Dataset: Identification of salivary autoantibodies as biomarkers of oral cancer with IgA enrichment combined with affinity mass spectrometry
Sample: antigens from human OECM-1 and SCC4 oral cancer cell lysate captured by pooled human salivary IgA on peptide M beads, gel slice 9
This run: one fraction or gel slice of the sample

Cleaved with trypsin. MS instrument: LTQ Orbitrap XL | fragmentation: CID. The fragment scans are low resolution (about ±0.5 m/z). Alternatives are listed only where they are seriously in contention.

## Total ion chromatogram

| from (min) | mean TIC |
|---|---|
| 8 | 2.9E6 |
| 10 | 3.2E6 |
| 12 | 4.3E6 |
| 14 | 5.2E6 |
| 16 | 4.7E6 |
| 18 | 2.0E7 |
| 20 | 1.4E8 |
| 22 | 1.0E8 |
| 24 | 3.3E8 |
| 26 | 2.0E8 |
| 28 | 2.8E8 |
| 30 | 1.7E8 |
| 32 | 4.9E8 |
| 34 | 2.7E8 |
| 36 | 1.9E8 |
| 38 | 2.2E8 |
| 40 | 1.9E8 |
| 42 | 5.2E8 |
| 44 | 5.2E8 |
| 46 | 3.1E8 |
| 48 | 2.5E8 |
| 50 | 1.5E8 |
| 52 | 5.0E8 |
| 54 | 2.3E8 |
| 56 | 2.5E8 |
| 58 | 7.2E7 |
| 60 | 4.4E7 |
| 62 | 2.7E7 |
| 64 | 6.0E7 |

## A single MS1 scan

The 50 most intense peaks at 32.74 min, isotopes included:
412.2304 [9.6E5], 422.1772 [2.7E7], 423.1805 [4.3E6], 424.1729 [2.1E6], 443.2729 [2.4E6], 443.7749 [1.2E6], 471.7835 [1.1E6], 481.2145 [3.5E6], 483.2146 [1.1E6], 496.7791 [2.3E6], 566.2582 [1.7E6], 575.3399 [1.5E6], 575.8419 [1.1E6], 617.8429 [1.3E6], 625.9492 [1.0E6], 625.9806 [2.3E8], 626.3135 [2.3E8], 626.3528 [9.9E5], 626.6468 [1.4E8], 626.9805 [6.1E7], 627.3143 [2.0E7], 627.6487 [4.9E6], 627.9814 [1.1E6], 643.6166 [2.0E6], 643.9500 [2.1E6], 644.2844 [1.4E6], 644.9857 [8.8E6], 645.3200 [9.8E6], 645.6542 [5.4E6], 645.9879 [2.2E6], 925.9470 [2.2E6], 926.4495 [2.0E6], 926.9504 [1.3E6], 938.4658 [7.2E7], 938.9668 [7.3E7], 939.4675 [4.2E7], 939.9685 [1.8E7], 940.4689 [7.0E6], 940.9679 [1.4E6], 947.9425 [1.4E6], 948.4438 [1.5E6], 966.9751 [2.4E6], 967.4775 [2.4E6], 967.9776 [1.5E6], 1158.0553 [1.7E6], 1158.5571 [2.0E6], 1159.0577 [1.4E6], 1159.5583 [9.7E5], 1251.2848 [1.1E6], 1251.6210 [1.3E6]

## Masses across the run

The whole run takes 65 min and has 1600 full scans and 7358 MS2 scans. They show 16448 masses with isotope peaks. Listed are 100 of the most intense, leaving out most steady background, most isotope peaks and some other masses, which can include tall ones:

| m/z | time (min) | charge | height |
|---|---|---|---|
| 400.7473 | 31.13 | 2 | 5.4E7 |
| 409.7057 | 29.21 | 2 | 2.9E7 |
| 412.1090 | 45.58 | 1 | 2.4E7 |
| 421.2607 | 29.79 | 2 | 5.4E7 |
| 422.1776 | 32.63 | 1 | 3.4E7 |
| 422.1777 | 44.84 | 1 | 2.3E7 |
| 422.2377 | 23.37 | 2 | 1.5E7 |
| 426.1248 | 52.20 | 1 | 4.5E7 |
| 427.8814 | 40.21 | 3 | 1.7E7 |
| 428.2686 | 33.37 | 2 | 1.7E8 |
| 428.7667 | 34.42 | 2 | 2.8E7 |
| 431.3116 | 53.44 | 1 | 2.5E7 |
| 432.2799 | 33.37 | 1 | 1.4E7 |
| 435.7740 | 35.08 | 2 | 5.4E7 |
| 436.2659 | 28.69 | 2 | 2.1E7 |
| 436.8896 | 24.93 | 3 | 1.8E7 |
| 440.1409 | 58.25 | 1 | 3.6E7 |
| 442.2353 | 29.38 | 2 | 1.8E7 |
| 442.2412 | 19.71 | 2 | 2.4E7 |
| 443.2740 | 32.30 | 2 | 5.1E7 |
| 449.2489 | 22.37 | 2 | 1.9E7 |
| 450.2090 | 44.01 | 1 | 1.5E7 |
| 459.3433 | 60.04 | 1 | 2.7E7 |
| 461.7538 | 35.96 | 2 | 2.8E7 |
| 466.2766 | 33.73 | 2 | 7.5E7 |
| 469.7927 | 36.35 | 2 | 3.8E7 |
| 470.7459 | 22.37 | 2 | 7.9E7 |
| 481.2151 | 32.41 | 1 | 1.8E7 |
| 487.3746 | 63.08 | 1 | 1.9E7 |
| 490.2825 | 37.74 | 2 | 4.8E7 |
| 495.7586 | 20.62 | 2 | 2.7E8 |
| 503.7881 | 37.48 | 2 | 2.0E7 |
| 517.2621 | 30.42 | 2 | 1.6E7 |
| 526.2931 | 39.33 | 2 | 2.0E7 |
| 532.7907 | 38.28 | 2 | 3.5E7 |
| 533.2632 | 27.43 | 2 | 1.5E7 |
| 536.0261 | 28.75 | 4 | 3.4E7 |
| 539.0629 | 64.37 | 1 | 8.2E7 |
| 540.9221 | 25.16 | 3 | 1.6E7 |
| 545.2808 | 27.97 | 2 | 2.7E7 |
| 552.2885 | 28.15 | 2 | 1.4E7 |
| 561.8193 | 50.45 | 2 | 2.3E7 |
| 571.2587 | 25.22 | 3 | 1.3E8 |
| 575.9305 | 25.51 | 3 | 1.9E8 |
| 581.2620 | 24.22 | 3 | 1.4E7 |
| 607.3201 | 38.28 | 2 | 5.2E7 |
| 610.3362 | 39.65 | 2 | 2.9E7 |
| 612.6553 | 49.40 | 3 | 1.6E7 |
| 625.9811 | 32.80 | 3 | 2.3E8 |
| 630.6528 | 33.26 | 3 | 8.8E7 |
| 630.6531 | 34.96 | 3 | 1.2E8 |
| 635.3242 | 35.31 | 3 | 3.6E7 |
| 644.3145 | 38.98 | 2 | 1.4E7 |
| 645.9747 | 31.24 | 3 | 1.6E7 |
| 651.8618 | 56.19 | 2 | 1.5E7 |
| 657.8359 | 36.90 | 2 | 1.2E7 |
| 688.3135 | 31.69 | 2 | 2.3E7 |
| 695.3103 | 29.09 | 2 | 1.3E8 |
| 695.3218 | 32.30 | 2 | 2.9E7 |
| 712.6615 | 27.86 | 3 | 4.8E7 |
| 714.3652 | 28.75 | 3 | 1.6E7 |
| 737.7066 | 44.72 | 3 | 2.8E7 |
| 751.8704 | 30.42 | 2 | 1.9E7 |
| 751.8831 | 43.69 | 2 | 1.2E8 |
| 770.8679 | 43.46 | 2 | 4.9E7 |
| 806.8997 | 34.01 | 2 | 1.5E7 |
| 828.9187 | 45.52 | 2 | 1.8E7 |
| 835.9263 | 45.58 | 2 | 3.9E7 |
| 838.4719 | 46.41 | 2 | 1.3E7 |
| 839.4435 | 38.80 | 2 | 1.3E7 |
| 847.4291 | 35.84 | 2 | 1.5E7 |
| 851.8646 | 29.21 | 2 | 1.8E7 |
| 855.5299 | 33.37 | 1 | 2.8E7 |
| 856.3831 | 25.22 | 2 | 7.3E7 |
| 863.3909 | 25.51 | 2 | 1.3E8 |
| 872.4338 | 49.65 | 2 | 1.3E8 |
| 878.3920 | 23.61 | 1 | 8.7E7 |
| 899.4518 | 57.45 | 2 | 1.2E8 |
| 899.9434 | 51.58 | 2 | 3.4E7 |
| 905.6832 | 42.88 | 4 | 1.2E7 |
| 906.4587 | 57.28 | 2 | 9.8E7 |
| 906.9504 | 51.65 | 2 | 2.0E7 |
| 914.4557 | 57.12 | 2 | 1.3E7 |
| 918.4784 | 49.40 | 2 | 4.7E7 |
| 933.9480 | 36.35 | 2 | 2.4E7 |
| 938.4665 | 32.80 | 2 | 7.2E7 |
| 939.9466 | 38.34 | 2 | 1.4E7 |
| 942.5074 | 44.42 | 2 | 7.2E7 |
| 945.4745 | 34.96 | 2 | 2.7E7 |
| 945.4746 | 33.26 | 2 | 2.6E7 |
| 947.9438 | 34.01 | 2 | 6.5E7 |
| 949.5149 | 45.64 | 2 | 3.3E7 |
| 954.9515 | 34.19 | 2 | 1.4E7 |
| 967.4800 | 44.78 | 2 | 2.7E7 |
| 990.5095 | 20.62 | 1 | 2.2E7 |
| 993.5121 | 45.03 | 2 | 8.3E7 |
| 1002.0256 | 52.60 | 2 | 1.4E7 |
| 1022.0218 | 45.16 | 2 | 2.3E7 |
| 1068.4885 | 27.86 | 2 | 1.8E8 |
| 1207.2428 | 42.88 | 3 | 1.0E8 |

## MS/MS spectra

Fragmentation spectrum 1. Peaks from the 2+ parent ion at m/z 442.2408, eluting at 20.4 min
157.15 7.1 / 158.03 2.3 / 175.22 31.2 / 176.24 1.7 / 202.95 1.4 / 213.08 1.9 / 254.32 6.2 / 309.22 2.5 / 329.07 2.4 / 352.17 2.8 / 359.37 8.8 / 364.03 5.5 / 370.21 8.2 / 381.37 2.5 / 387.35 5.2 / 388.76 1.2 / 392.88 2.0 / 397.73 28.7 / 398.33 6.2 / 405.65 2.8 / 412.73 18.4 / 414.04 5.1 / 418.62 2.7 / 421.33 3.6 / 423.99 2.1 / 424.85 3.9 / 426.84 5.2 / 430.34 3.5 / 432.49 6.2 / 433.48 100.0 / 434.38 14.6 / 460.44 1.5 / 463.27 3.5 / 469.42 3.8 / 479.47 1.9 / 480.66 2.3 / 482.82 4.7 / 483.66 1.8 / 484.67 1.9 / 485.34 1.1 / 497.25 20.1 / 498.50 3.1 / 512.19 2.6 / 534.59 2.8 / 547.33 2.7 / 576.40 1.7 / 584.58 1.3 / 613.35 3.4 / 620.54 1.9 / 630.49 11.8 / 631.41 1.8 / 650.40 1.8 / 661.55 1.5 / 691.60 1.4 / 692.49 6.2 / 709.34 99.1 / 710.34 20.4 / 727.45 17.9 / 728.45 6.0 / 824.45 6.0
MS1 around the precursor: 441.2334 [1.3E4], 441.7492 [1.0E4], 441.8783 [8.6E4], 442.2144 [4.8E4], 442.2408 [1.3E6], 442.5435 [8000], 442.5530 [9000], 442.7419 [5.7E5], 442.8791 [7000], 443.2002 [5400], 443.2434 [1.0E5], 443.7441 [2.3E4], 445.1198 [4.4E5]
Peak identities: y1 (175.22) | y3 (387.35) | y6 (630.49) | y7 (727.45) | b2 (254.32) | b4 (398.33) | b5 (497.25) | b7 (709.34) | y1-H2O (157.15) | y6-NH3 (613.35) | b4-NH3 (381.37) | b7-NH3 (692.49) | y3-NH3 or a4 (370.21) | parent-H2O 2+ (433.48) | y6 13C (631.41) | b7 13C (710.34) | y7 13C (728.45)
Call: RPSGVPDR
ID confidence: 98%
Alternatives: nothing close
Protein: Immunoglobulin lambda-1 light chain (P0DOX8) (or a close relative)

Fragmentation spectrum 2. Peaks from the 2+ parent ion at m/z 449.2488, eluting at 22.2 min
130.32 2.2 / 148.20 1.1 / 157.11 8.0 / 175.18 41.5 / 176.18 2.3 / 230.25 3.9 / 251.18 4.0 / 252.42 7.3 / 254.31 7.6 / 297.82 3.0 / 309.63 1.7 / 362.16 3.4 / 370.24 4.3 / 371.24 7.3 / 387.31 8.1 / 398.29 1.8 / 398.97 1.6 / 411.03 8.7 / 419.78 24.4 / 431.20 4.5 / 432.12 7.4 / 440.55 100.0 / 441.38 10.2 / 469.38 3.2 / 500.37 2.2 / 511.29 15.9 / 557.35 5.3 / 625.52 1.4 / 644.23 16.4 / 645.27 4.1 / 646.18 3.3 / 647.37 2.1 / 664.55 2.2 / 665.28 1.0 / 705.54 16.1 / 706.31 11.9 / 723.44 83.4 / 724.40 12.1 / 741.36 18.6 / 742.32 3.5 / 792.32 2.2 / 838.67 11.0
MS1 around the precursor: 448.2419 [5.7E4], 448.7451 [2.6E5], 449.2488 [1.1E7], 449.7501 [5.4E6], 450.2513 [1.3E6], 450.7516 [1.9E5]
Peak identities: y1 (175.18) | y3 (387.31) | y4 (500.37) | y5 (557.35) | y6 (644.23) | y7 (741.36) | y7 2+ (371.24) | b2 (254.31) | b4 (398.29) | b5 (511.29) | b7 (723.44) | y1-H2O (157.11) | b7-H2O (705.54) | parent-H2O 2+ (440.55) | y6 13C (645.27) | b7 13C (724.40) | y7 13C (742.32)
Call: RPSGIPDR
ID confidence: 99%
Alternatives: nothing close
Protein: Immunoglobulin lambda variable 3-19 (IGLV3-19, P01714) (or a close relative)

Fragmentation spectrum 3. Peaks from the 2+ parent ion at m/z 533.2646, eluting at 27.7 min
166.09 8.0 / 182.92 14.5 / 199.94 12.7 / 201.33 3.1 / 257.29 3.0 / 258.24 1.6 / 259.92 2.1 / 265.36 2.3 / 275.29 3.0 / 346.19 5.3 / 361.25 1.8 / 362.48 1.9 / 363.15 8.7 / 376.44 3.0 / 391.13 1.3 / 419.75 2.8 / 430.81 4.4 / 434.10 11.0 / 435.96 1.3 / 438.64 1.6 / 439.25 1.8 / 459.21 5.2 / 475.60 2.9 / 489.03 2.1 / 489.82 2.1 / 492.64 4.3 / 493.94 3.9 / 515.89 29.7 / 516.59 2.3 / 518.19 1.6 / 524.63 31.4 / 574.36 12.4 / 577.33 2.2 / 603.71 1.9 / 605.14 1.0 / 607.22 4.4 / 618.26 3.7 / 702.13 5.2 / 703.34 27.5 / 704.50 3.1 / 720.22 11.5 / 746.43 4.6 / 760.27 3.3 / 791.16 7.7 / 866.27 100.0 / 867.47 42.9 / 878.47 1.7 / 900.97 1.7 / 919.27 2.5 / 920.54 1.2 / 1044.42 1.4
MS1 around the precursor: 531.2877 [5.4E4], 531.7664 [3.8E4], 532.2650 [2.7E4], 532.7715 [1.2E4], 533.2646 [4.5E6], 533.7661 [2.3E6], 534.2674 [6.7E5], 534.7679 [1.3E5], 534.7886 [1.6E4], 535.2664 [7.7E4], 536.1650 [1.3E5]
Peak identities: y2 (275.29) | y4 (459.21) | y5 (574.36) | y6 (703.34) | y7 (866.27) | y7 2+ (434.10) | b2 (199.94) | b3 (363.15) | b5 (607.22) | b6 (720.22) | b7 (791.16) | b8 (919.27) | y2-H2O (257.29) | b2-NH3 (182.92) | parent-H2O 2+ (524.63) | y6 13C (704.50)
Call: AQYEDIAQK
ID confidence: 99%
Alternatives: nothing close
Protein: Keratin, type II cytoskeletal 1 (KRT1, P04264) (or a close relative), a common contaminant

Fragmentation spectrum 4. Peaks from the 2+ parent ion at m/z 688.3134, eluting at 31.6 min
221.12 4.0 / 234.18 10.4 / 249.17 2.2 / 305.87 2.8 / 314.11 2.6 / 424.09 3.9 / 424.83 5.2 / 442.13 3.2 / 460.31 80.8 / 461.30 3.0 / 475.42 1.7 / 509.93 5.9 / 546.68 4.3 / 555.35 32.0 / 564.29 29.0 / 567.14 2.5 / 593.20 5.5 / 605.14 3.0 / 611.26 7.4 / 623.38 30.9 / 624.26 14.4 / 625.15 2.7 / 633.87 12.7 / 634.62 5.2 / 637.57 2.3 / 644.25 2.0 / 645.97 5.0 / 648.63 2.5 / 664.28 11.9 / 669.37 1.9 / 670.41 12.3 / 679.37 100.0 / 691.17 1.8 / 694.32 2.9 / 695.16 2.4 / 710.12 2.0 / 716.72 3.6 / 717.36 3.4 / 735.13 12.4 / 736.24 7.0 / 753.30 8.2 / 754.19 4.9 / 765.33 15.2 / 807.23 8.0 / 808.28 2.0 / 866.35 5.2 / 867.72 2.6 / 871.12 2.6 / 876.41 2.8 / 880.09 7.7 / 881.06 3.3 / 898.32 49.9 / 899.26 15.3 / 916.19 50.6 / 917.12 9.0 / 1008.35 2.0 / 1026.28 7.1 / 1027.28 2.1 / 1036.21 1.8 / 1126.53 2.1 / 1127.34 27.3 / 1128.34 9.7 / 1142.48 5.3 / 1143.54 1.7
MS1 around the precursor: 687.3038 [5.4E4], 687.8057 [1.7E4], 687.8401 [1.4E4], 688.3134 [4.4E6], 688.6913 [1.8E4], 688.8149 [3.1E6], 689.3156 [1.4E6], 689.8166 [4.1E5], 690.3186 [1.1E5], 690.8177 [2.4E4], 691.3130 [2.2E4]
Peak identities: y2 (234.18) | y4 (460.31) | y5 (623.38) | y6 (694.32) | y7 (765.33) | y8 (866.35) | y9 (1026.28) | y10 (1127.34) | y10 2+ (564.29) | b2 (249.17) | b5 (611.26) | b7 (753.30) | b8 (916.19) | b10 (1142.48) | y4-H2O (442.13) | y10-H2O 2+ (555.35) | b5-H2O (593.20) | b6-H2O (664.28) | b7-H2O (735.13) | b8-H2O (898.32) | a2 (221.12) | parent-H2O 2+ (679.37) | y4 13C (461.30) | y5 13C (624.26) | b7-H2O 13C (736.24) | b7 13C (754.19) | b8-H2O 13C (899.26) | b8 13C (917.12) | y9 13C (1027.28) | y10 13C (1128.34) | b10 13C (1143.54)
Call: TFTC(+57.02)TAAYPESK
ID confidence: 99%
Alternatives: nothing close
Protein: Immunoglobulin heavy constant alpha 1 (IGHA1, P01876)

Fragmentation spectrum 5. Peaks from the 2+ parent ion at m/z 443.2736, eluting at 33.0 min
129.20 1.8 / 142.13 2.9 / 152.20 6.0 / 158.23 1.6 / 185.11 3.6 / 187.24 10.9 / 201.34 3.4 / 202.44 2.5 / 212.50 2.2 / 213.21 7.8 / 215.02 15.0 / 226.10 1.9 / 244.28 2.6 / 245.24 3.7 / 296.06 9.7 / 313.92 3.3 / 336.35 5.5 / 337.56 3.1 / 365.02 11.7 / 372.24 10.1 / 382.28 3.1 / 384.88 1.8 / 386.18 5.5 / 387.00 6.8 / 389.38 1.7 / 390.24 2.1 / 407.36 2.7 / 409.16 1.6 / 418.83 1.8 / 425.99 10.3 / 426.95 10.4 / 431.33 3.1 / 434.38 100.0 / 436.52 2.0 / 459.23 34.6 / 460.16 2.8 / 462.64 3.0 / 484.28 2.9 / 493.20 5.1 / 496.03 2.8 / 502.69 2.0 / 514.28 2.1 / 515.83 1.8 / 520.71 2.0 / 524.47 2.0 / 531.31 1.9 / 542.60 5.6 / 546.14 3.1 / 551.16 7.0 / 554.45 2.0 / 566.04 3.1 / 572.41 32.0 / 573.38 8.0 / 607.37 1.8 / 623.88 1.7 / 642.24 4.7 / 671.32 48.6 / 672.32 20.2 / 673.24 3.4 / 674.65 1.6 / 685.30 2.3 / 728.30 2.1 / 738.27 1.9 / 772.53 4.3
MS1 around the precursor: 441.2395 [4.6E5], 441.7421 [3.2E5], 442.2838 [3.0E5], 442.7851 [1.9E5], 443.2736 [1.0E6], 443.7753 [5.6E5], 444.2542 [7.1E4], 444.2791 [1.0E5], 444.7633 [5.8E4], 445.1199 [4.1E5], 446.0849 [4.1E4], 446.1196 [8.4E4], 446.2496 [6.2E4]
Peak identities: y2 (244.28) | y3 (372.24) | y4 (459.23) | y5 (572.41) | y6 (671.32) | y7 (772.53) | b2 (215.02) | b4 (426.95) | b5 (514.28) | b6 (642.24) | b3-H2O (296.06) | a2 (187.24) | parent-H2O 2+ (434.38) | y4 13C (460.16) | y5 13C (573.38) | y6 13C (672.32)
Call: LTVLSQPK
ID confidence: 99%
Alternatives: nothing close
Protein: Immunoglobulin lambda-like polypeptide 1 (IGLL1, P15814)

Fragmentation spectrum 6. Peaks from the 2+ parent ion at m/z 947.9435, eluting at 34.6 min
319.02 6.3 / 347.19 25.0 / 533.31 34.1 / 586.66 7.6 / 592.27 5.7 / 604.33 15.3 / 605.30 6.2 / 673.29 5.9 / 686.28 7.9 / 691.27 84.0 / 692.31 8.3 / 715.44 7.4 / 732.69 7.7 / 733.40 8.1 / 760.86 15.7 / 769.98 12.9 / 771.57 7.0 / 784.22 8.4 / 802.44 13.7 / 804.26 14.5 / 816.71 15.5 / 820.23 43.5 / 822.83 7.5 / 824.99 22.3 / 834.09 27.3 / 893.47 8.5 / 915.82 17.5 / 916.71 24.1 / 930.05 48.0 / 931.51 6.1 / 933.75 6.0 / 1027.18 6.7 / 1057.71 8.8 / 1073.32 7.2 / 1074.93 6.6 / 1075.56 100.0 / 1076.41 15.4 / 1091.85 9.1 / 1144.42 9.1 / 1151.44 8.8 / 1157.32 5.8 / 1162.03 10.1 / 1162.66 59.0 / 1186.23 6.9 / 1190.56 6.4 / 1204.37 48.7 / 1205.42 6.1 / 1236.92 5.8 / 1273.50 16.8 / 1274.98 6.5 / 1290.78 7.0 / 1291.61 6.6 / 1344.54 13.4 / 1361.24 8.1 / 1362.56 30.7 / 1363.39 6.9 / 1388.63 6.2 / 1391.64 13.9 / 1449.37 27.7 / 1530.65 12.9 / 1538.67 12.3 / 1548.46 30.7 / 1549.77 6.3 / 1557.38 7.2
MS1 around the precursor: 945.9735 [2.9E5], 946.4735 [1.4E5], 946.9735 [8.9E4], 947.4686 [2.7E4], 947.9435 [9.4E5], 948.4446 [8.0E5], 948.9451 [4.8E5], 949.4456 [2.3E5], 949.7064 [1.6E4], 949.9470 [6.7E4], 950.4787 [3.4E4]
Peak identities: y3 (347.19) | y5 (533.31) | y6 (604.33) | y7 (691.27) | y8 (804.26) | y11 (1075.56) | y12 (1162.66) | y14 (1391.64) | y15 (1538.67) | y15 2+ (769.98) | y16 2+ (834.09) | b6 (733.40) | b7 (820.23) | b11 (1204.37) | b13 (1362.56) | b14 (1449.37) | b15 (1548.46) | y7-H2O (673.29) | y12-H2O (1144.42) | y15-H2O 2+ (760.86) | y16-H2O 2+ (824.99) | b6-H2O (715.44) | b7-H2O (802.44) | b10-H2O (1073.32) | b13-H2O (1344.54) | b15-H2O (1530.65) | b12-H2O or y13-NH3 (1273.50) | y7 13C (692.31) | y11 13C (1076.41) | b11 13C (1205.42) | b13 13C (1363.39)
Call: DIQM(+15.99)TQSPSSLSASVGDR
ID confidence: 99%
Alternatives: nothing close
Protein: Immunoglobulin kappa variable 1-27 (IGKV1-27, A0A075B6S5) (or a close relative)

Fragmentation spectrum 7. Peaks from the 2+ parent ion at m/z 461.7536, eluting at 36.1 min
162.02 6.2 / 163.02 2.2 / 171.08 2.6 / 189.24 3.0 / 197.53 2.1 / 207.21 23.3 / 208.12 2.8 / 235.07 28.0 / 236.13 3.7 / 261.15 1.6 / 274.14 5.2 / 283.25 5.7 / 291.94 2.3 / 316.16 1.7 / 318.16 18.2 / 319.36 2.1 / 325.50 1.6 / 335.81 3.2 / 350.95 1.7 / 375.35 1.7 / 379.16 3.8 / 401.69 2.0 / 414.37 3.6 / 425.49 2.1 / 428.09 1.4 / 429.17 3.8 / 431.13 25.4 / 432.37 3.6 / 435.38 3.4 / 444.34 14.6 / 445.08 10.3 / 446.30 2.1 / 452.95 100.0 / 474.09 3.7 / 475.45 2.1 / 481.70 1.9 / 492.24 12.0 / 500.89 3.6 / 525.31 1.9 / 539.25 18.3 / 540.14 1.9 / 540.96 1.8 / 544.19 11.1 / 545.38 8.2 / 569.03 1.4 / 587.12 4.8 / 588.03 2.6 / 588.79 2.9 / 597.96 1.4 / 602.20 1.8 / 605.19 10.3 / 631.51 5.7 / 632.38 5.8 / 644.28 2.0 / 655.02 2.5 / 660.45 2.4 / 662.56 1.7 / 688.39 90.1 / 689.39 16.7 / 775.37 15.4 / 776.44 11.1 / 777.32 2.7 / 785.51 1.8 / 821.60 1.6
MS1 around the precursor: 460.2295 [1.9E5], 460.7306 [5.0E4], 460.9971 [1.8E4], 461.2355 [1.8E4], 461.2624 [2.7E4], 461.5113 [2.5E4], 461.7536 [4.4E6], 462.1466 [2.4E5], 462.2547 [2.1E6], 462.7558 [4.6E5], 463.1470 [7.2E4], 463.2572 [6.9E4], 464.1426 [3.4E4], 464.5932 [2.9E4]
Peak identities: y2 (261.15) | y3 (318.16) | y4 (431.13) | y5 (544.19) | y7 (688.39) | y8 (775.37) | b2 (235.07) | b4 (379.16) | b5 (492.24) | b6 (605.19) | b3-H2O (274.14) | b7-H2O (644.28) | a2 (207.21) | parent-H2O 2+ (452.95) | y7 13C (689.39)
Call: FSGSILGNK
ID confidence: 98%
Alternatives: nothing close
Protein: Immunoglobulin lambda variable 8-61 (IGLV8-61, A0A075B6I0)

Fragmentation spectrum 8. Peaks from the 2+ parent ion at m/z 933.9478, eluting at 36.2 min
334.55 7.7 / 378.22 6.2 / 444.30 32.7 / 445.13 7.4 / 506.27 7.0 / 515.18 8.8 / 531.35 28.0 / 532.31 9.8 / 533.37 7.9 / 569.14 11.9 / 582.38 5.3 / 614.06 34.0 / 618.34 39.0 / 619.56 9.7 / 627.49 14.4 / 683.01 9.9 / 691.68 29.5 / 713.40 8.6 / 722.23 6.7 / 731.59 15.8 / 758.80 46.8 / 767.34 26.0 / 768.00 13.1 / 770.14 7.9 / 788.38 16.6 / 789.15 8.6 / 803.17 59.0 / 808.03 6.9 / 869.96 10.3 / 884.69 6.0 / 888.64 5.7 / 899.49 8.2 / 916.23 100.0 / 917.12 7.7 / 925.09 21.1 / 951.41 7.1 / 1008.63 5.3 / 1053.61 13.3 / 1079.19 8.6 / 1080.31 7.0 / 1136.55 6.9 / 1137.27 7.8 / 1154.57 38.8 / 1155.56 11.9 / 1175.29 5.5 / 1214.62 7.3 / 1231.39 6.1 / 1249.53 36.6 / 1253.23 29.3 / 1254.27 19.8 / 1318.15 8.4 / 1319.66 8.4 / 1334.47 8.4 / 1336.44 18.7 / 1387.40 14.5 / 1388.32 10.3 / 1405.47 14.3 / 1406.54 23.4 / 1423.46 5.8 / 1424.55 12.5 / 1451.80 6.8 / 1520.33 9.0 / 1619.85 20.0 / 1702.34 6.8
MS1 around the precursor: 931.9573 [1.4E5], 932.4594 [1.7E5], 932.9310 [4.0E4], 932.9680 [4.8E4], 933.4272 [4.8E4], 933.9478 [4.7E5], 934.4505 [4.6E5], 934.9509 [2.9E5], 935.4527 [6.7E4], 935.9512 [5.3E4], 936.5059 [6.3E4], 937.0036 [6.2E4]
Peak identities: y4 (444.30) | y5 (531.35) | y6 (618.34) | y7 (731.59) | y8 (788.38) | y9 (916.23) | y10 (1053.61) | y11 (1154.57) | y12 2+ (627.49) | y14 2+ (767.34) | y15 2+ (803.17) | y16 2+ (884.69) | b5 (614.06) | b8 (951.41) | b9 (1079.19) | b11 (1249.53) | b12 (1336.44) | b13 (1423.46) | b15 (1619.85) | y9-NH3 (899.49) | y13-H2O 2+ (683.01) | b11-H2O (1231.39) | b12-NH3 (1319.66) | b13-H2O (1405.47) | b13-NH3 (1406.54) | b6 or y7-H2O (713.40) | parent-H2O 2+ (925.09) | y4 13C (445.13) | y5 13C (532.31) | y9 13C (917.12) | b9 13C (1080.31) | y11 13C (1155.56)
Call: VYAC(+47.98)EVTHQGLSSPVTK
ID confidence: 90%
Alternatives: nothing close
Protein: Immunoglobulin kappa light chain (P0DOX7) (or a close relative)

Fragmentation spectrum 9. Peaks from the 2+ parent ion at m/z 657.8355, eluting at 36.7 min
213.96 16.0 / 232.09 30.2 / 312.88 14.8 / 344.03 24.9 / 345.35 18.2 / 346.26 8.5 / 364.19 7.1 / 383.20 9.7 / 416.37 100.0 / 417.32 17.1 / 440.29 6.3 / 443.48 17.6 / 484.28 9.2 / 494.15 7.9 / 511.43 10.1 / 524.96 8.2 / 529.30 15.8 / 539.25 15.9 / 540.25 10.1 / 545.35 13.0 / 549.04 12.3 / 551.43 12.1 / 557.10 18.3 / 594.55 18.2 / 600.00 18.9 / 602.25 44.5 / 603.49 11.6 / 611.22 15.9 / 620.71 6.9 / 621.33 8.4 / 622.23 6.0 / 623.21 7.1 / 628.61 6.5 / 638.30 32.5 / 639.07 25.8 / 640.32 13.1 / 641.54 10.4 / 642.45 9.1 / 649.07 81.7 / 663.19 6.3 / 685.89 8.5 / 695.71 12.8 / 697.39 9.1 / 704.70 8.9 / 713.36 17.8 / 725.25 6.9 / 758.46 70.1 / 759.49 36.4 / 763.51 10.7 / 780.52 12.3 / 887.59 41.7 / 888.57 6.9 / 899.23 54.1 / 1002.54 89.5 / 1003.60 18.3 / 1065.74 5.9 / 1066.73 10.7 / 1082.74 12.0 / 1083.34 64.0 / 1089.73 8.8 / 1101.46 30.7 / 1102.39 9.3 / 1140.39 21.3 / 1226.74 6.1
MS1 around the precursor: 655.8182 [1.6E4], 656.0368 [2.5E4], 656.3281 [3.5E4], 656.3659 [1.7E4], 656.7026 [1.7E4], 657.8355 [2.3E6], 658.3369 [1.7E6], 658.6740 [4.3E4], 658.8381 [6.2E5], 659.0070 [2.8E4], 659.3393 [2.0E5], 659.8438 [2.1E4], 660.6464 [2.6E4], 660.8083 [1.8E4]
Peak identities: y2 (232.09) | y3 (345.35) | y4 (416.37) | y5 (545.35) | y6 (602.25) | y8 (758.46) | y9 (887.59) | y10 (1002.54) | y11 (1101.46) | y11 2+ (551.43) | b2 (213.96) | b3 (312.88) | b5 (557.10) | b7 (713.36) | b9 (899.23) | b11 (1083.34) | b12 (1140.39) | b5-H2O (539.25) | b6-H2O (638.30) | a5 (529.30) | parent-H2O 2+ (649.07) | y4 13C (417.32) | y8 13C (759.49) | y9 13C (888.57) | y10 13C (1003.60) | y11 13C (1102.39)
Call: VNVDEVGGEALGR
ID confidence: 99%
Alternatives: nothing close
Protein: Hemoglobin subunit beta (HBB, P68871) (or a close relative)

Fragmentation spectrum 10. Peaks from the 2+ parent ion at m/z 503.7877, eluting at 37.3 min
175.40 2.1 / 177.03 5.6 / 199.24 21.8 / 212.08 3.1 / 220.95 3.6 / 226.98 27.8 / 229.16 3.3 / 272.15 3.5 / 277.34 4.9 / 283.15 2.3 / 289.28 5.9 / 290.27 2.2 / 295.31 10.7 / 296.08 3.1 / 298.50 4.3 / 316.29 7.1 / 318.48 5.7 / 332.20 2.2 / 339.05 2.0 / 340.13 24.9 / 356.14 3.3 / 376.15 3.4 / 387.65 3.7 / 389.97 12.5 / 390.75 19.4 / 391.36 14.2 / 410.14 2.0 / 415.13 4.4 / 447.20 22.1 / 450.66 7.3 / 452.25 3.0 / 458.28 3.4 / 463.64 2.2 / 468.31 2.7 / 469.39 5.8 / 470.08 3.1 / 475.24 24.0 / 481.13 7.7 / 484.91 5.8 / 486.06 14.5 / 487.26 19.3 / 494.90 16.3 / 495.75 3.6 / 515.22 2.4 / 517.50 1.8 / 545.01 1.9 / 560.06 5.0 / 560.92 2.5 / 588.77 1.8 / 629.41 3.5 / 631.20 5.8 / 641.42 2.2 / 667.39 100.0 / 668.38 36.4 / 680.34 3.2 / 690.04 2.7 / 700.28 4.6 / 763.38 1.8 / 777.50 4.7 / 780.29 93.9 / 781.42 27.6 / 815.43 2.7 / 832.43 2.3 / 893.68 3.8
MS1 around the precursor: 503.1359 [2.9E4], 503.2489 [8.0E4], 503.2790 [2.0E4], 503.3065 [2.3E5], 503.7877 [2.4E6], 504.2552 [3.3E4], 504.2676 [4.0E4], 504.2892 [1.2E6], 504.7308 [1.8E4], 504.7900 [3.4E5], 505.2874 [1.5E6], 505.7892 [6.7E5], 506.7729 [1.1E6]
Peak identities: y3 (376.15) | y4 (447.20) | y6 (667.39) | y7 (780.29) | y7 2+ (390.75) | b2 (226.98) | b3 (340.13) | b6 (631.20) | b8 (832.43) | y5-H2O (486.06) | y5-NH3 (487.26) | b7-H2O (700.28) | b8-NH3 (815.43) | a2 (199.24) | a4 (475.24) | parent-H2O 2+ (494.90) | y6 13C (668.38) | y7 13C (781.42)
Call: LLIYGASNR
ID confidence: 99%
Alternatives: nothing close

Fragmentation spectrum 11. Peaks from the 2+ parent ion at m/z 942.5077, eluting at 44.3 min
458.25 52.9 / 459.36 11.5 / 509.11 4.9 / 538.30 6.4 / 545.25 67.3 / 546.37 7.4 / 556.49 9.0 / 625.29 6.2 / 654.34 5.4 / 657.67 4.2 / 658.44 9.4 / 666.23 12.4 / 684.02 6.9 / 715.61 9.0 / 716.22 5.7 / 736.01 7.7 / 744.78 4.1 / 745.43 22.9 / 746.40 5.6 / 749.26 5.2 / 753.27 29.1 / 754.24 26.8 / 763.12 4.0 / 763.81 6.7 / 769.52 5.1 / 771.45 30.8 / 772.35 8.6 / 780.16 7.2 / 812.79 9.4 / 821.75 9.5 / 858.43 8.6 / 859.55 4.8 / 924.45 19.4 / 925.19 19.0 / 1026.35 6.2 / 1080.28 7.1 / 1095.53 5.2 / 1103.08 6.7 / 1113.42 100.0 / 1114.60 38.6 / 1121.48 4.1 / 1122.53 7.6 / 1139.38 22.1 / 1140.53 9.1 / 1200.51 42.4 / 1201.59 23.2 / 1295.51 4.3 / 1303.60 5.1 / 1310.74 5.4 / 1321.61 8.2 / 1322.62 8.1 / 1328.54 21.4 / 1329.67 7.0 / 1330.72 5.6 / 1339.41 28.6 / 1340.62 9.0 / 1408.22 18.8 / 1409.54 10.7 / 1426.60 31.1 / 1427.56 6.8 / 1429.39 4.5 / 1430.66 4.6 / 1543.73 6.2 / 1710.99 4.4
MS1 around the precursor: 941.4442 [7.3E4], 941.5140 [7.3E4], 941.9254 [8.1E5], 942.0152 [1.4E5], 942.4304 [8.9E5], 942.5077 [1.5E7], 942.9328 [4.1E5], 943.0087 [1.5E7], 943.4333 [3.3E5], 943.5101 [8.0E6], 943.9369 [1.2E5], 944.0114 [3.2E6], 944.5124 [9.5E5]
Peak identities: y4 (458.25) | y5 (545.25) | y6 (658.44) | y7 (745.43) | y8 (858.43) | y11 (1113.42) | y12 (1200.51) | y13 (1328.54) | y14 2+ (715.61) | y16 2+ (821.75) | b7 (771.45) | b9 (925.19) | b10 (1026.35) | b11 (1139.38) | b13 (1339.41) | b14 (1426.60) | y11-H2O (1095.53) | y13-H2O (1310.74) | b5-H2O (538.30) | b6-H2O (666.23) | b7-H2O (753.27) | b11-H2O (1121.48) | b11-NH3 (1122.53) | b13-H2O (1321.61) | b14-NH3 (1409.54) | y4 13C (459.36) | y5 13C (546.37) | y7 13C (746.40) | b7 13C (772.35) | y8 13C (859.55) | y11 13C (1114.60) | b11 13C (1140.53) | y12 13C (1201.59) | y13 13C (1329.67) | b14 13C (1427.56)
Call: EIVLTQSPGTLSLSPGER
ID confidence: 99%
Alternatives: nothing close
Protein: Immunoglobulin kappa variable 3-20 (IGKV3-20, P01619)

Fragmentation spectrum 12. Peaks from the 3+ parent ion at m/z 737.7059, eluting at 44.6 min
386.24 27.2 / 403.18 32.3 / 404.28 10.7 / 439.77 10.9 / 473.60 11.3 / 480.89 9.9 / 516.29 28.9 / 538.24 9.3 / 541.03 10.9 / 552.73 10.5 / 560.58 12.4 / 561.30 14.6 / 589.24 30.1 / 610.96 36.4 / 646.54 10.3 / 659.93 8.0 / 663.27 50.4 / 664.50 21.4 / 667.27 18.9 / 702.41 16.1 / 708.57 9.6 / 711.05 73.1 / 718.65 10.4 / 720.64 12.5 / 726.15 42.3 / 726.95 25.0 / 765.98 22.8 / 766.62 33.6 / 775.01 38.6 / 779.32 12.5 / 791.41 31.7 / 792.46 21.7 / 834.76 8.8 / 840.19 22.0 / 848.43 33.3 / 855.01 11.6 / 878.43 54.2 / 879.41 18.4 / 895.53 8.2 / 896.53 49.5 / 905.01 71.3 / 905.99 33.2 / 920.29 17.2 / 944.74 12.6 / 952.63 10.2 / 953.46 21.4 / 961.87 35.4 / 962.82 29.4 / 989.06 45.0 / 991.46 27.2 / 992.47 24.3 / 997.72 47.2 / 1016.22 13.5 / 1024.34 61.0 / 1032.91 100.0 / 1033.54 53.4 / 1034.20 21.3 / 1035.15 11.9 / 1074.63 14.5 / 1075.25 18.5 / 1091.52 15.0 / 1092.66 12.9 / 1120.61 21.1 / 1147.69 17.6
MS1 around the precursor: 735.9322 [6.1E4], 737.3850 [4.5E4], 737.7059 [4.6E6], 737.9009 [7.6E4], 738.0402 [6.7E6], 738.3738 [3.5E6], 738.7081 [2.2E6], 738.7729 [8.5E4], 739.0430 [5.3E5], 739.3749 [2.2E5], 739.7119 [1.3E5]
Peak identities: y4 (403.18) | y5 (516.29) | y6 (663.27) | y7 (791.41) | y10 (1091.52) | y11 2+ (610.96) | y12 2+ (667.27) | b7 (779.32) | b8 (878.43) | b8 2+ (439.77) | b9 (991.46) | b10 (1120.61) | b11 2+ (589.24) | b12 2+ (646.54) | b13 2+ (711.05) | b14 2+ (775.01) | b15 2+ (848.43) | b16 2+ (905.01) | b17 2+ (961.87) | b18 2+ (997.72) | b19 2+ (1032.91) | y4 13C (404.28) | b8 13C (879.41) | y10 13C (1092.66)
Call: LGEHNIDVLEGNEQFINAAK
ID confidence: 99%
Alternatives: nothing close
Protein: Trypsin (P00761, Sus scrofa), a common contaminant

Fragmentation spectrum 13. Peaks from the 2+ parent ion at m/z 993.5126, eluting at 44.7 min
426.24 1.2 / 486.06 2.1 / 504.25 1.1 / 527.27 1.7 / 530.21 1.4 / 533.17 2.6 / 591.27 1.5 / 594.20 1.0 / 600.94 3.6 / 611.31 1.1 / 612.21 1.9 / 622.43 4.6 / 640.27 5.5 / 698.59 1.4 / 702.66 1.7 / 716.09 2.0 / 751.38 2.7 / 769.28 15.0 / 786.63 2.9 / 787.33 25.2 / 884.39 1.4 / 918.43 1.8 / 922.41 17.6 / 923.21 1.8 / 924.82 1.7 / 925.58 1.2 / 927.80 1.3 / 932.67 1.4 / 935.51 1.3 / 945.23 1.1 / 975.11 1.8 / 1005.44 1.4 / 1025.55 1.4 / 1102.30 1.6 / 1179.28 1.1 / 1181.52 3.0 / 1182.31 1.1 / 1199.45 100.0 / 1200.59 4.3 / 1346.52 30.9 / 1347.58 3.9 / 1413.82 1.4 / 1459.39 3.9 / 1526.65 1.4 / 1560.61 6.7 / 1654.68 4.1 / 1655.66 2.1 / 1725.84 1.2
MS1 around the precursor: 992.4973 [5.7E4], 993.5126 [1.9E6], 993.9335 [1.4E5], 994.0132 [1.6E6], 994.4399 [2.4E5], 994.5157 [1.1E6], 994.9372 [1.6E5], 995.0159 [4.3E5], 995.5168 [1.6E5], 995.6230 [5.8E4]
Peak identities: y11 (1199.45) | y12 (1346.52) | y14 (1560.61) | y17 2+ (922.41) | b7 (640.27) | b8 (787.33) | b9 (884.39) | b15 (1526.65) | b16 (1654.68) | y11-H2O (1181.52) | b8-H2O (769.28) | y11 13C (1200.59) | y12 13C (1347.58) | b16 13C (1655.66)
Call: AAPSVTLFPPSSEELQANK
ID confidence: 99%
Alternatives: nothing close
Protein: Immunoglobulin lambda constant 2 (IGLC2, P0DOY2) (or a close relative)

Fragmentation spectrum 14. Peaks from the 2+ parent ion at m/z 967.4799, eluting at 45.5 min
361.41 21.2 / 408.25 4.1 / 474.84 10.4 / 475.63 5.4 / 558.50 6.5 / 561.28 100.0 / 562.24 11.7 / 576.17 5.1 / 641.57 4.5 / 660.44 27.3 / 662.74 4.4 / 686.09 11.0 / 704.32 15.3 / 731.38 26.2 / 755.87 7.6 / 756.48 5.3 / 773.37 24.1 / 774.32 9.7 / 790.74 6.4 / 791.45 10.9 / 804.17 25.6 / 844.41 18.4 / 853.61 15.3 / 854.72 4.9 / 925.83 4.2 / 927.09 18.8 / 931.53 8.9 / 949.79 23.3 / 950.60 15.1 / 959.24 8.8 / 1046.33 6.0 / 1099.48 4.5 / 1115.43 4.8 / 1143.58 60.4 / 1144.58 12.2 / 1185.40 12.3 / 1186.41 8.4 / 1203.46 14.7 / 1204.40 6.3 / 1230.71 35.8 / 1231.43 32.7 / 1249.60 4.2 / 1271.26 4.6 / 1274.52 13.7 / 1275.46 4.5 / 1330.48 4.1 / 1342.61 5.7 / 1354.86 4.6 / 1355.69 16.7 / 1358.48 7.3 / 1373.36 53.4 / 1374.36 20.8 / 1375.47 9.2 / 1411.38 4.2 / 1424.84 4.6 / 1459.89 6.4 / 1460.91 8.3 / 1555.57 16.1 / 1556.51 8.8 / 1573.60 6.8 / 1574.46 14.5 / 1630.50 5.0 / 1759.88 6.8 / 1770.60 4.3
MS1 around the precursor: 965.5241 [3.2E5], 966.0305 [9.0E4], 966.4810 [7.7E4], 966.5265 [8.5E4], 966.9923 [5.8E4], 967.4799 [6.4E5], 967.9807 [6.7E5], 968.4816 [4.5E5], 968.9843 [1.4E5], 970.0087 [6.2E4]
Peak identities: y3 (361.41) | y5 (561.28) | y6 (660.44) | y7 (731.38) | y8 (844.41) | y9 (931.53) | y11 (1143.58) | y12 (1230.71) | y13 (1358.48) | y14 (1459.89) | y15 2+ (804.17) | y16 2+ (853.61) | b5 (576.17) | b6 (704.32) | b7 (791.45) | b11 (1203.46) | b12 (1274.52) | b13 (1373.36) | b14 (1460.91) | b15 (1573.60) | b17 (1759.88) | b7-H2O (773.37) | b11-H2O (1185.40) | b13-H2O (1355.69) | b15-H2O (1555.57) | y5 13C (562.24) | y11 13C (1144.58) | b11-H2O 13C (1186.41) | b11 13C (1204.40) | b12 13C (1275.46) | b13 13C (1374.36) | b15-H2O 13C (1556.51)
Call: DIVM(+15.99)TQSPDSLAVSLGER
ID confidence: 99%
Alternatives: nothing close
Protein: Immunoglobulin kappa variable 4-1 (IGKV4-1, P06312)

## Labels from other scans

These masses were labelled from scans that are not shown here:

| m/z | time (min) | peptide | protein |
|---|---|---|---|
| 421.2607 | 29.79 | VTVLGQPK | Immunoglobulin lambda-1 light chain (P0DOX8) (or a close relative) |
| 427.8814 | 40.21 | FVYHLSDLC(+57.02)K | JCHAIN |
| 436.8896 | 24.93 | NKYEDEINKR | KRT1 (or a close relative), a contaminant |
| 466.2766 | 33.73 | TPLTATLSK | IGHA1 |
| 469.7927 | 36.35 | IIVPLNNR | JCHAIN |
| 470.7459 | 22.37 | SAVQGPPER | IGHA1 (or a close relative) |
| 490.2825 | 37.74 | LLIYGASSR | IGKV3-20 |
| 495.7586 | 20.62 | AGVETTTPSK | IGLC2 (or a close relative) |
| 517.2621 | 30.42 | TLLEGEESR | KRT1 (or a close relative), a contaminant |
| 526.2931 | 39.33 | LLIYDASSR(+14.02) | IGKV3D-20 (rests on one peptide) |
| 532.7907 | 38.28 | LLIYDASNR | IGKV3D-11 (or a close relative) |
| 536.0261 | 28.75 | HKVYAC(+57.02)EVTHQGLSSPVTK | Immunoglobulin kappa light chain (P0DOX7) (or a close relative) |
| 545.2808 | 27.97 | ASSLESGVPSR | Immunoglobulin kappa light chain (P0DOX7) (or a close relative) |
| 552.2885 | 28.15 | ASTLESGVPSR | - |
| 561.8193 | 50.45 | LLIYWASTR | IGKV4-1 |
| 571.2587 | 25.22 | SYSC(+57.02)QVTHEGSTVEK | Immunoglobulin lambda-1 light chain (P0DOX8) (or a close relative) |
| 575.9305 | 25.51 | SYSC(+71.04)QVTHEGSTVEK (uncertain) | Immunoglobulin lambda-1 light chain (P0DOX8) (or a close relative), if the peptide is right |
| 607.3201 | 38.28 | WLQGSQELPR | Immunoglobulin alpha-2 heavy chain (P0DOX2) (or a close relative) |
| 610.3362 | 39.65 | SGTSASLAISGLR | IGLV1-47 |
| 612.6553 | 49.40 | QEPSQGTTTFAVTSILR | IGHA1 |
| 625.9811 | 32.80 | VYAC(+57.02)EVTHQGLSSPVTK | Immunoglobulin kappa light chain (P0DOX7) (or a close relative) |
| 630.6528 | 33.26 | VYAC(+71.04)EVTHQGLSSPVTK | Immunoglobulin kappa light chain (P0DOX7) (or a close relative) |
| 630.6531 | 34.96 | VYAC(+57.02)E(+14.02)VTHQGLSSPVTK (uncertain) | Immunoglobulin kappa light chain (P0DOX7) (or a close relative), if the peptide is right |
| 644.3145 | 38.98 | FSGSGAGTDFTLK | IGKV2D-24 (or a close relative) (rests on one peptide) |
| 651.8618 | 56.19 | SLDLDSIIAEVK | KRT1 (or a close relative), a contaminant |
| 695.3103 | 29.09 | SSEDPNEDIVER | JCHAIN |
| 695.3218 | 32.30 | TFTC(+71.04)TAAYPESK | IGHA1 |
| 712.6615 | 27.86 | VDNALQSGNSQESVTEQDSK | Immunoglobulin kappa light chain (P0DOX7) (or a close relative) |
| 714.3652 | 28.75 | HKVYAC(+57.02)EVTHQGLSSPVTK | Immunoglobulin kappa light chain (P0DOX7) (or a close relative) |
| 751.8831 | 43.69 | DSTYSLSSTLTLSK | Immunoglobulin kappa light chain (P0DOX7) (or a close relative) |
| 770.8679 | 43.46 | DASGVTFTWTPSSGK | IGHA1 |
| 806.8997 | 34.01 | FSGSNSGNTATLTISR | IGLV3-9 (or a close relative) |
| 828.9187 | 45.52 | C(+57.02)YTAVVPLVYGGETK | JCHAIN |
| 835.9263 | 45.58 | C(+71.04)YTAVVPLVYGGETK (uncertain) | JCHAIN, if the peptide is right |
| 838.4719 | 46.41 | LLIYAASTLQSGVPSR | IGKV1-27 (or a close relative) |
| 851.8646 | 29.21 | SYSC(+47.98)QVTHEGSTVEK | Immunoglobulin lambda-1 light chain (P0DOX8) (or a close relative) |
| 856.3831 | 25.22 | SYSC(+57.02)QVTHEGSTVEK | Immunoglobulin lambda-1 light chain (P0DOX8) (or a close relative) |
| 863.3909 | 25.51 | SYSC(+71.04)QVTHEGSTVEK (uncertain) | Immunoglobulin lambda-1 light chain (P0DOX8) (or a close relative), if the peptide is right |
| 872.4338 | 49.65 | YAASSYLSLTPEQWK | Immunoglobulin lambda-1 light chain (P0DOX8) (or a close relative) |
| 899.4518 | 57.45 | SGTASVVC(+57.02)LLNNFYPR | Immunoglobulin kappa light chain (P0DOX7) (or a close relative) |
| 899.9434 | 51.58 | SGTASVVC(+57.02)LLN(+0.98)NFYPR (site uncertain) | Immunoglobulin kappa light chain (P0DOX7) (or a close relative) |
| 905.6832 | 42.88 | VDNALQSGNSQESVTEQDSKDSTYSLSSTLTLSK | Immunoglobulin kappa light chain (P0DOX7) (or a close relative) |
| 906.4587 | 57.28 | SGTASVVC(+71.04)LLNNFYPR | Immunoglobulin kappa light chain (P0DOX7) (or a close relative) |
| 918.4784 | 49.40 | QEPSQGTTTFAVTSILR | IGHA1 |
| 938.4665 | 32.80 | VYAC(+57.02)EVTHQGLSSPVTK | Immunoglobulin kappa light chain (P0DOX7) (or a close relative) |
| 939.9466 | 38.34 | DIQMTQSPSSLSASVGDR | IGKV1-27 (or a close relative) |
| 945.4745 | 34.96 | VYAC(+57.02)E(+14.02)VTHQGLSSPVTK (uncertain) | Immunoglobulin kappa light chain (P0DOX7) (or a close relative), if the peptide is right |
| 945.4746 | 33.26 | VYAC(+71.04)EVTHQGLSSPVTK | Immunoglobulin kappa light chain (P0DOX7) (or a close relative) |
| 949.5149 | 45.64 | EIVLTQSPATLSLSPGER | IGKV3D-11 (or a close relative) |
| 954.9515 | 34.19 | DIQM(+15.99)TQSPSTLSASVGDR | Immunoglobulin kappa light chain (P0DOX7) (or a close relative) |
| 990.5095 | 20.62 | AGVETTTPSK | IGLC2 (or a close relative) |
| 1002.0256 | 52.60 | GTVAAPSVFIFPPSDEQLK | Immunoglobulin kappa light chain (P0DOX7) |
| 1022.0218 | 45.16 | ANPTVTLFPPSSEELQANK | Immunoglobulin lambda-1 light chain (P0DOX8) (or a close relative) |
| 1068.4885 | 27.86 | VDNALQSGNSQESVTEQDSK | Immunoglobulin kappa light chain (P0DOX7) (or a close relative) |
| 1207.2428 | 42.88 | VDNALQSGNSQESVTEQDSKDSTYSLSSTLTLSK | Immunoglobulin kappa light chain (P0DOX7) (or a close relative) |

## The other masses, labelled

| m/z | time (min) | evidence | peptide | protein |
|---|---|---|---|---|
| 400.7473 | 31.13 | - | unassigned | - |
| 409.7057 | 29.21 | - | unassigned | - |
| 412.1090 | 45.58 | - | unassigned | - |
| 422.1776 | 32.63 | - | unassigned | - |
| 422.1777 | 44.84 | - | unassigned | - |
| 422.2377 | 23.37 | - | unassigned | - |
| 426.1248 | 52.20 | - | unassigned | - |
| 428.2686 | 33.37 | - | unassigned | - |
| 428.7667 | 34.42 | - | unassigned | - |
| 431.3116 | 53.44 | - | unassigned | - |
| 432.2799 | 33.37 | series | likely an ethoxylated polymer, in a series 44.026 Da apart in neutral mass | - |
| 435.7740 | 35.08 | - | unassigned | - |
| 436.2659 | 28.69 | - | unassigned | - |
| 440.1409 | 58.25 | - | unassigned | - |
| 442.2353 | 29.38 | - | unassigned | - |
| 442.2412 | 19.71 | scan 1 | RPSGVPDR | Immunoglobulin lambda-1 light chain (P0DOX8) (or a close relative) |
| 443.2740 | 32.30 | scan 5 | LTVLSQPK | IGLL1 |
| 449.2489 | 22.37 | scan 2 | RPSGIPDR | IGLV3-19 (or a close relative) |
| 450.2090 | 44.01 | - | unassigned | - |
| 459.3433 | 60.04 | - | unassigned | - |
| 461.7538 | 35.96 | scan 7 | FSGSILGNK | IGLV8-61 |
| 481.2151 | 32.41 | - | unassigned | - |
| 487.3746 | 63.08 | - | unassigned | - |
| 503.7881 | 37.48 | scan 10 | LLIYGASNR | - |
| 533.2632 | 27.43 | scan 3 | AQYEDIAQK | KRT1 (or a close relative), a contaminant |
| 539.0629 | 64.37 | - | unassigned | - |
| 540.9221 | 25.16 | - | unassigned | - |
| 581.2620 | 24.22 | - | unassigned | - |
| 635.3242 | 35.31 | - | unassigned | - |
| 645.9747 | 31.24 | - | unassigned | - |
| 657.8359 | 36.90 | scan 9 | VNVDEVGGEALGR | HBB (or a close relative) |
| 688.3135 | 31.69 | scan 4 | TFTC(+57.02)TAAYPESK | IGHA1 |
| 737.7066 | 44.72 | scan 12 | LGEHNIDVLEGNEQFINAAK | Trypsin (P00761) of Sus scrofa, a contaminant |
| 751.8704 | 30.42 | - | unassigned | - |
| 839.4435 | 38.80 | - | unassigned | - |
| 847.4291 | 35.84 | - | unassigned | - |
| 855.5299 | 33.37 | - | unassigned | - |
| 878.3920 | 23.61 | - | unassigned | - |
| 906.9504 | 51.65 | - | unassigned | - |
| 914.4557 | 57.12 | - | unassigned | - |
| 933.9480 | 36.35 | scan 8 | VYAC(+47.98)EVTHQGLSSPVTK | Immunoglobulin kappa light chain (P0DOX7) (or a close relative) |
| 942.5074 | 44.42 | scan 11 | EIVLTQSPGTLSLSPGER | IGKV3-20 |
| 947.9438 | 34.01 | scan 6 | DIQM(+15.99)TQSPSSLSASVGDR | IGKV1-27 (or a close relative) |
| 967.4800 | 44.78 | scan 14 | DIVM(+15.99)TQSPDSLAVSLGER | IGKV4-1 |
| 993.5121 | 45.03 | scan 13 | AAPSVTLFPPSSEELQANK | IGLC2 (or a close relative) |

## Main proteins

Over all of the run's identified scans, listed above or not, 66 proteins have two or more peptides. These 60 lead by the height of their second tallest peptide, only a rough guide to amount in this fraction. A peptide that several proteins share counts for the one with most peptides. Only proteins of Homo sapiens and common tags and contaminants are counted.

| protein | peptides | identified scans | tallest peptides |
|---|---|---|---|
| Immunoglobulin kappa light chain (P0DOX7) | 49 | 514 | 2.3E8 1.9E8 1.8E8 |
| Immunoglobulin lambda-1 light chain (P0DOX8) (or a close relative) | 17 | 154 | 1.3E8 1.3E8 5.4E7 |
| Immunoglobulin lambda constant 2 (IGLC2, P0DOY2) (or a close relative) | 7 | 92 | 2.7E8 8.3E7 1.4E6 |
| Immunoglobulin heavy constant alpha 1 (IGHA1, P01876) | 11 | 91 | 7.9E7 7.5E7 4.9E7 |
| Immunoglobulin kappa variable 3-20 (IGKV3-20, P01619) | 13 | 66 | 7.2E7 5.7E7 4.8E7 |
| Trypsin (P00761, Sus scrofa), a common contaminant | 9 | 54 | 1.0E8 5.2E7 2.8E7 |
| Immunoglobulin J chain (JCHAIN, P01591) | 9 | 58 | 1.3E8 3.9E7 3.8E7 |
| Immunoglobulin kappa variable 3D-11 (IGKV3D-11, A0A0A0MRZ8) (or a close relative) | 5 | 25 | 3.5E7 3.3E7 1.2E6 |
| Immunoglobulin kappa variable 4-1 (IGKV4-1, P06312) | 6 | 28 | 2.7E7 2.3E7 7.7E6 |
| Immunoglobulin alpha-2 heavy chain (P0DOX2) | 12 | 49 | 5.2E7 2.2E7 3.0E6 |
| Keratin, type II cytoskeletal 1 (KRT1, P04264), a common contaminant | 37 | 103 | 1.8E7 1.6E7 1.5E7 |
| Immunoglobulin lambda variable 3-9 (IGLV3-9, A0A075B6K5) | 7 | 15 | 1.5E7 1.4E7 2.4E6 |
| Immunoglobulin kappa variable 1-27 (IGKV1-27, A0A075B6S5) (or a close relative) | 10 | 47 | 6.5E7 1.3E7 4.5E6 |
| Keratin, type I cytoskeletal 9 (KRT9, P35527), a common contaminant | 22 | 50 | 2.5E7 9.6E6 7.8E6 |
| Keratin, type I cytoskeletal 10 (KRT10, P13645), a common contaminant | 33 | 75 | 9.6E6 8.9E6 6.6E6 |
| Immunoglobulin lambda variable 3-19 (IGLV3-19, P01714) | 5 | 14 | 1.9E7 8.5E6 6.5E6 |
| Actin, cytoplasmic 2 (ACTG1, P63261) (or a close relative) | 17 | 47 | 1.1E7 8.3E6 7.7E6 |
| Hemoglobin subunit beta (HBB, P68871) | 14 | 38 | 1.2E7 7.5E6 6.0E6 |
| Immunoglobulin lambda variable 7-43 (IGLV7-43, P04211) | 3 | 10 | 1.9E7 6.2E6 9.0E5 |
| Hemoglobin subunit alpha (HBA1, P69905) | 7 | 17 | 8.2E6 6.1E6 4.9E6 |
| Keratin, type II cytoskeletal 2 epidermal (KRT2, P35908), a common contaminant | 24 | 59 | 5.6E6 5.5E6 5.4E6 |
| Immunoglobulin kappa variable 3D-15 (IGKV3D-15, A0A087WSY6) | 9 | 21 | 1.2E7 5.4E6 2.7E6 |
| Apolipoprotein A-I (APOA1, P02647) | 20 | 43 | 4.9E6 4.8E6 4.4E6 |
| Immunoglobulin kappa variable 1-6 (IGKV1-6, A0A0C4DH72) | 6 | 21 | 7.3E6 4.2E6 1.7E6 |
| Pancreatic adenocarcinoma up-regulated factor (ZG16B, Q96DA0) | 7 | 18 | 5.3E6 4.1E6 2.8E6 |
| Immunoglobulin kappa variable 1-33 (IGKV1-33, P01594) | 5 | 8 | 5.5E6 3.8E6 8.9E5 |
| Immunoglobulin lambda variable 1-47 (IGLV1-47, P01700) | 4 | 11 | 2.9E7 3.6E6 1.6E6 |
| Immunoglobulin kappa variable 6D-21 (IGKV6D-21, A0A0A0MT36) (or a close relative) | 3 | 5 | 2.8E6 2.6E6 0 |
| Immunoglobulin lambda variable 8-61 (IGLV8-61, A0A075B6I0) | 2 | 4 | 2.8E7 2.1E6 |
| Immunoglobulin kappa variable 2D-28 (IGKV2D-28, P01615) | 5 | 24 | 8.0E7 1.5E6 1.2E6 |
| BPI fold-containing family A member 2 (BPIFA2, Q96DR5) | 9 | 16 | 2.7E6 1.5E6 1.4E6 |
| Alpha-S1-casein (CSN1S1, P02662, Bos taurus), a common contaminant | 5 | 11 | 1.7E6 1.1E6 8.2E5 |
| Immunoglobulin kappa variable 2D-29 (IGKV2D-29, A0A075B6S2) (or a close relative) | 3 | 6 | 2.7E6 9.6E5 9.6E5 |
| 14-3-3 protein zeta/delta (YWHAZ, P63104) | 3 | 6 | 1.3E6 9.3E5 1.5E5 |
| Glyceraldehyde-3-phosphate dehydrogenase (GAPDH, P04406) | 7 | 16 | 3.9E6 8.9E5 8.2E5 |
| Keratin, type II cytoskeletal 5 (KRT5, P13647), a common contaminant | 10 | 14 | 1.0E6 8.7E5 8.1E5 |
| Immunoglobulin kappa variable 1D-13 (IGKV1D-13, A0A0B4J2D9) | 4 | 9 | 8.0E6 8.7E5 8.5E5 |
| Immunoglobulin lambda-like polypeptide 1 (IGLL1, P15814) | 3 | 10 | 5.1E7 8.0E5 3.1E5 |
| Keratin, type I cytoskeletal 14 (KRT14, P02533), a common contaminant | 6 | 9 | 9.5E5 7.4E5 3.0E5 |
| BPI fold-containing family A member 1 (BPIFA1, Q9NP55) | 5 | 10 | 1.2E6 6.8E5 6.3E5 |
| Immunoglobulin lambda variable 3-27 (IGLV3-27, P01718) | 3 | 3 | 2.8E6 6.3E5 2.1E5 |
| Myeloblastin (PRTN3, P24158) | 3 | 7 | 1.4E6 5.9E5 1.8E5 |
| Polymeric immunoglobulin receptor (PIGR, P01833) | 5 | 11 | 7.2E5 5.6E5 5.0E5 |
| Immunoglobulin kappa variable 1-8 (IGKV1-8, A0A0C4DH67) | 2 | 4 | 5.8E5 5.6E5 |
| Immunoglobulin lambda variable 2-8 (IGLV2-8, P01709) | 2 | 5 | 1.5E6 5.1E5 |
| Peroxiredoxin-6 (PRDX6, P30041) | 4 | 7 | 6.2E5 4.8E5 3.3E5 |
| Carbonic anhydrase 6 (CA6, P23280) | 3 | 6 | 8.9E5 4.8E5 5.6E4 |
| Glutathione S-transferase P (GSTP1, P09211) | 3 | 4 | 6.0E5 4.7E5 3.8E5 |
| Dermcidin (DCD, P81605), a common contaminant | 2 | 2 | 4.9E5 4.5E5 |
| Immunoglobulin lambda variable 5-39 (IGLV5-39, A0A0G2JS06) (or a close relative) | 3 | 11 | 6.7E5 4.3E5 2.3E5 |
| Immunoglobulin gamma-1 heavy chain (P0DOX5) (or a close relative) | 3 | 5 | 3.3E6 4.3E5 3.6E5 |
| Immunoglobulin heavy constant gamma 2 (IGHG2, P01859) (or a close relative) | 2 | 6 | 7.0E5 3.5E5 |
| Immunoglobulin lambda variable 6-57 (IGLV6-57, P01721) | 2 | 4 | 1.1E6 3.5E5 |
| 6-phosphogluconate dehydrogenase, decarboxylating (PGD, P52209) | 4 | 5 | 6.3E5 3.4E5 1.2E5 |
| 14-3-3 protein beta/alpha (YWHAB, P31946) | 2 | 4 | 3.5E5 3.3E5 |
| L-lactate dehydrogenase A chain (LDHA, P00338) (or a close relative) | 2 | 2 | 3.0E5 2.6E5 |
| Phosphoglycerate kinase 1 (PGK1, P00558) | 2 | 4 | 4.0E5 2.4E5 |
| Pyruvate kinase PKM (PKM, P14618) | 5 | 6 | 3.0E5 2.3E5 1.7E5 |
| Kappa-casein (CSN3, P02668, Bos taurus), a common contaminant | 2 | 6 | 2.7E6 2.2E5 |
| Heat shock protein beta-1 (HSPB1, P04792) | 2 | 3 | 2.5E5 1.6E5 |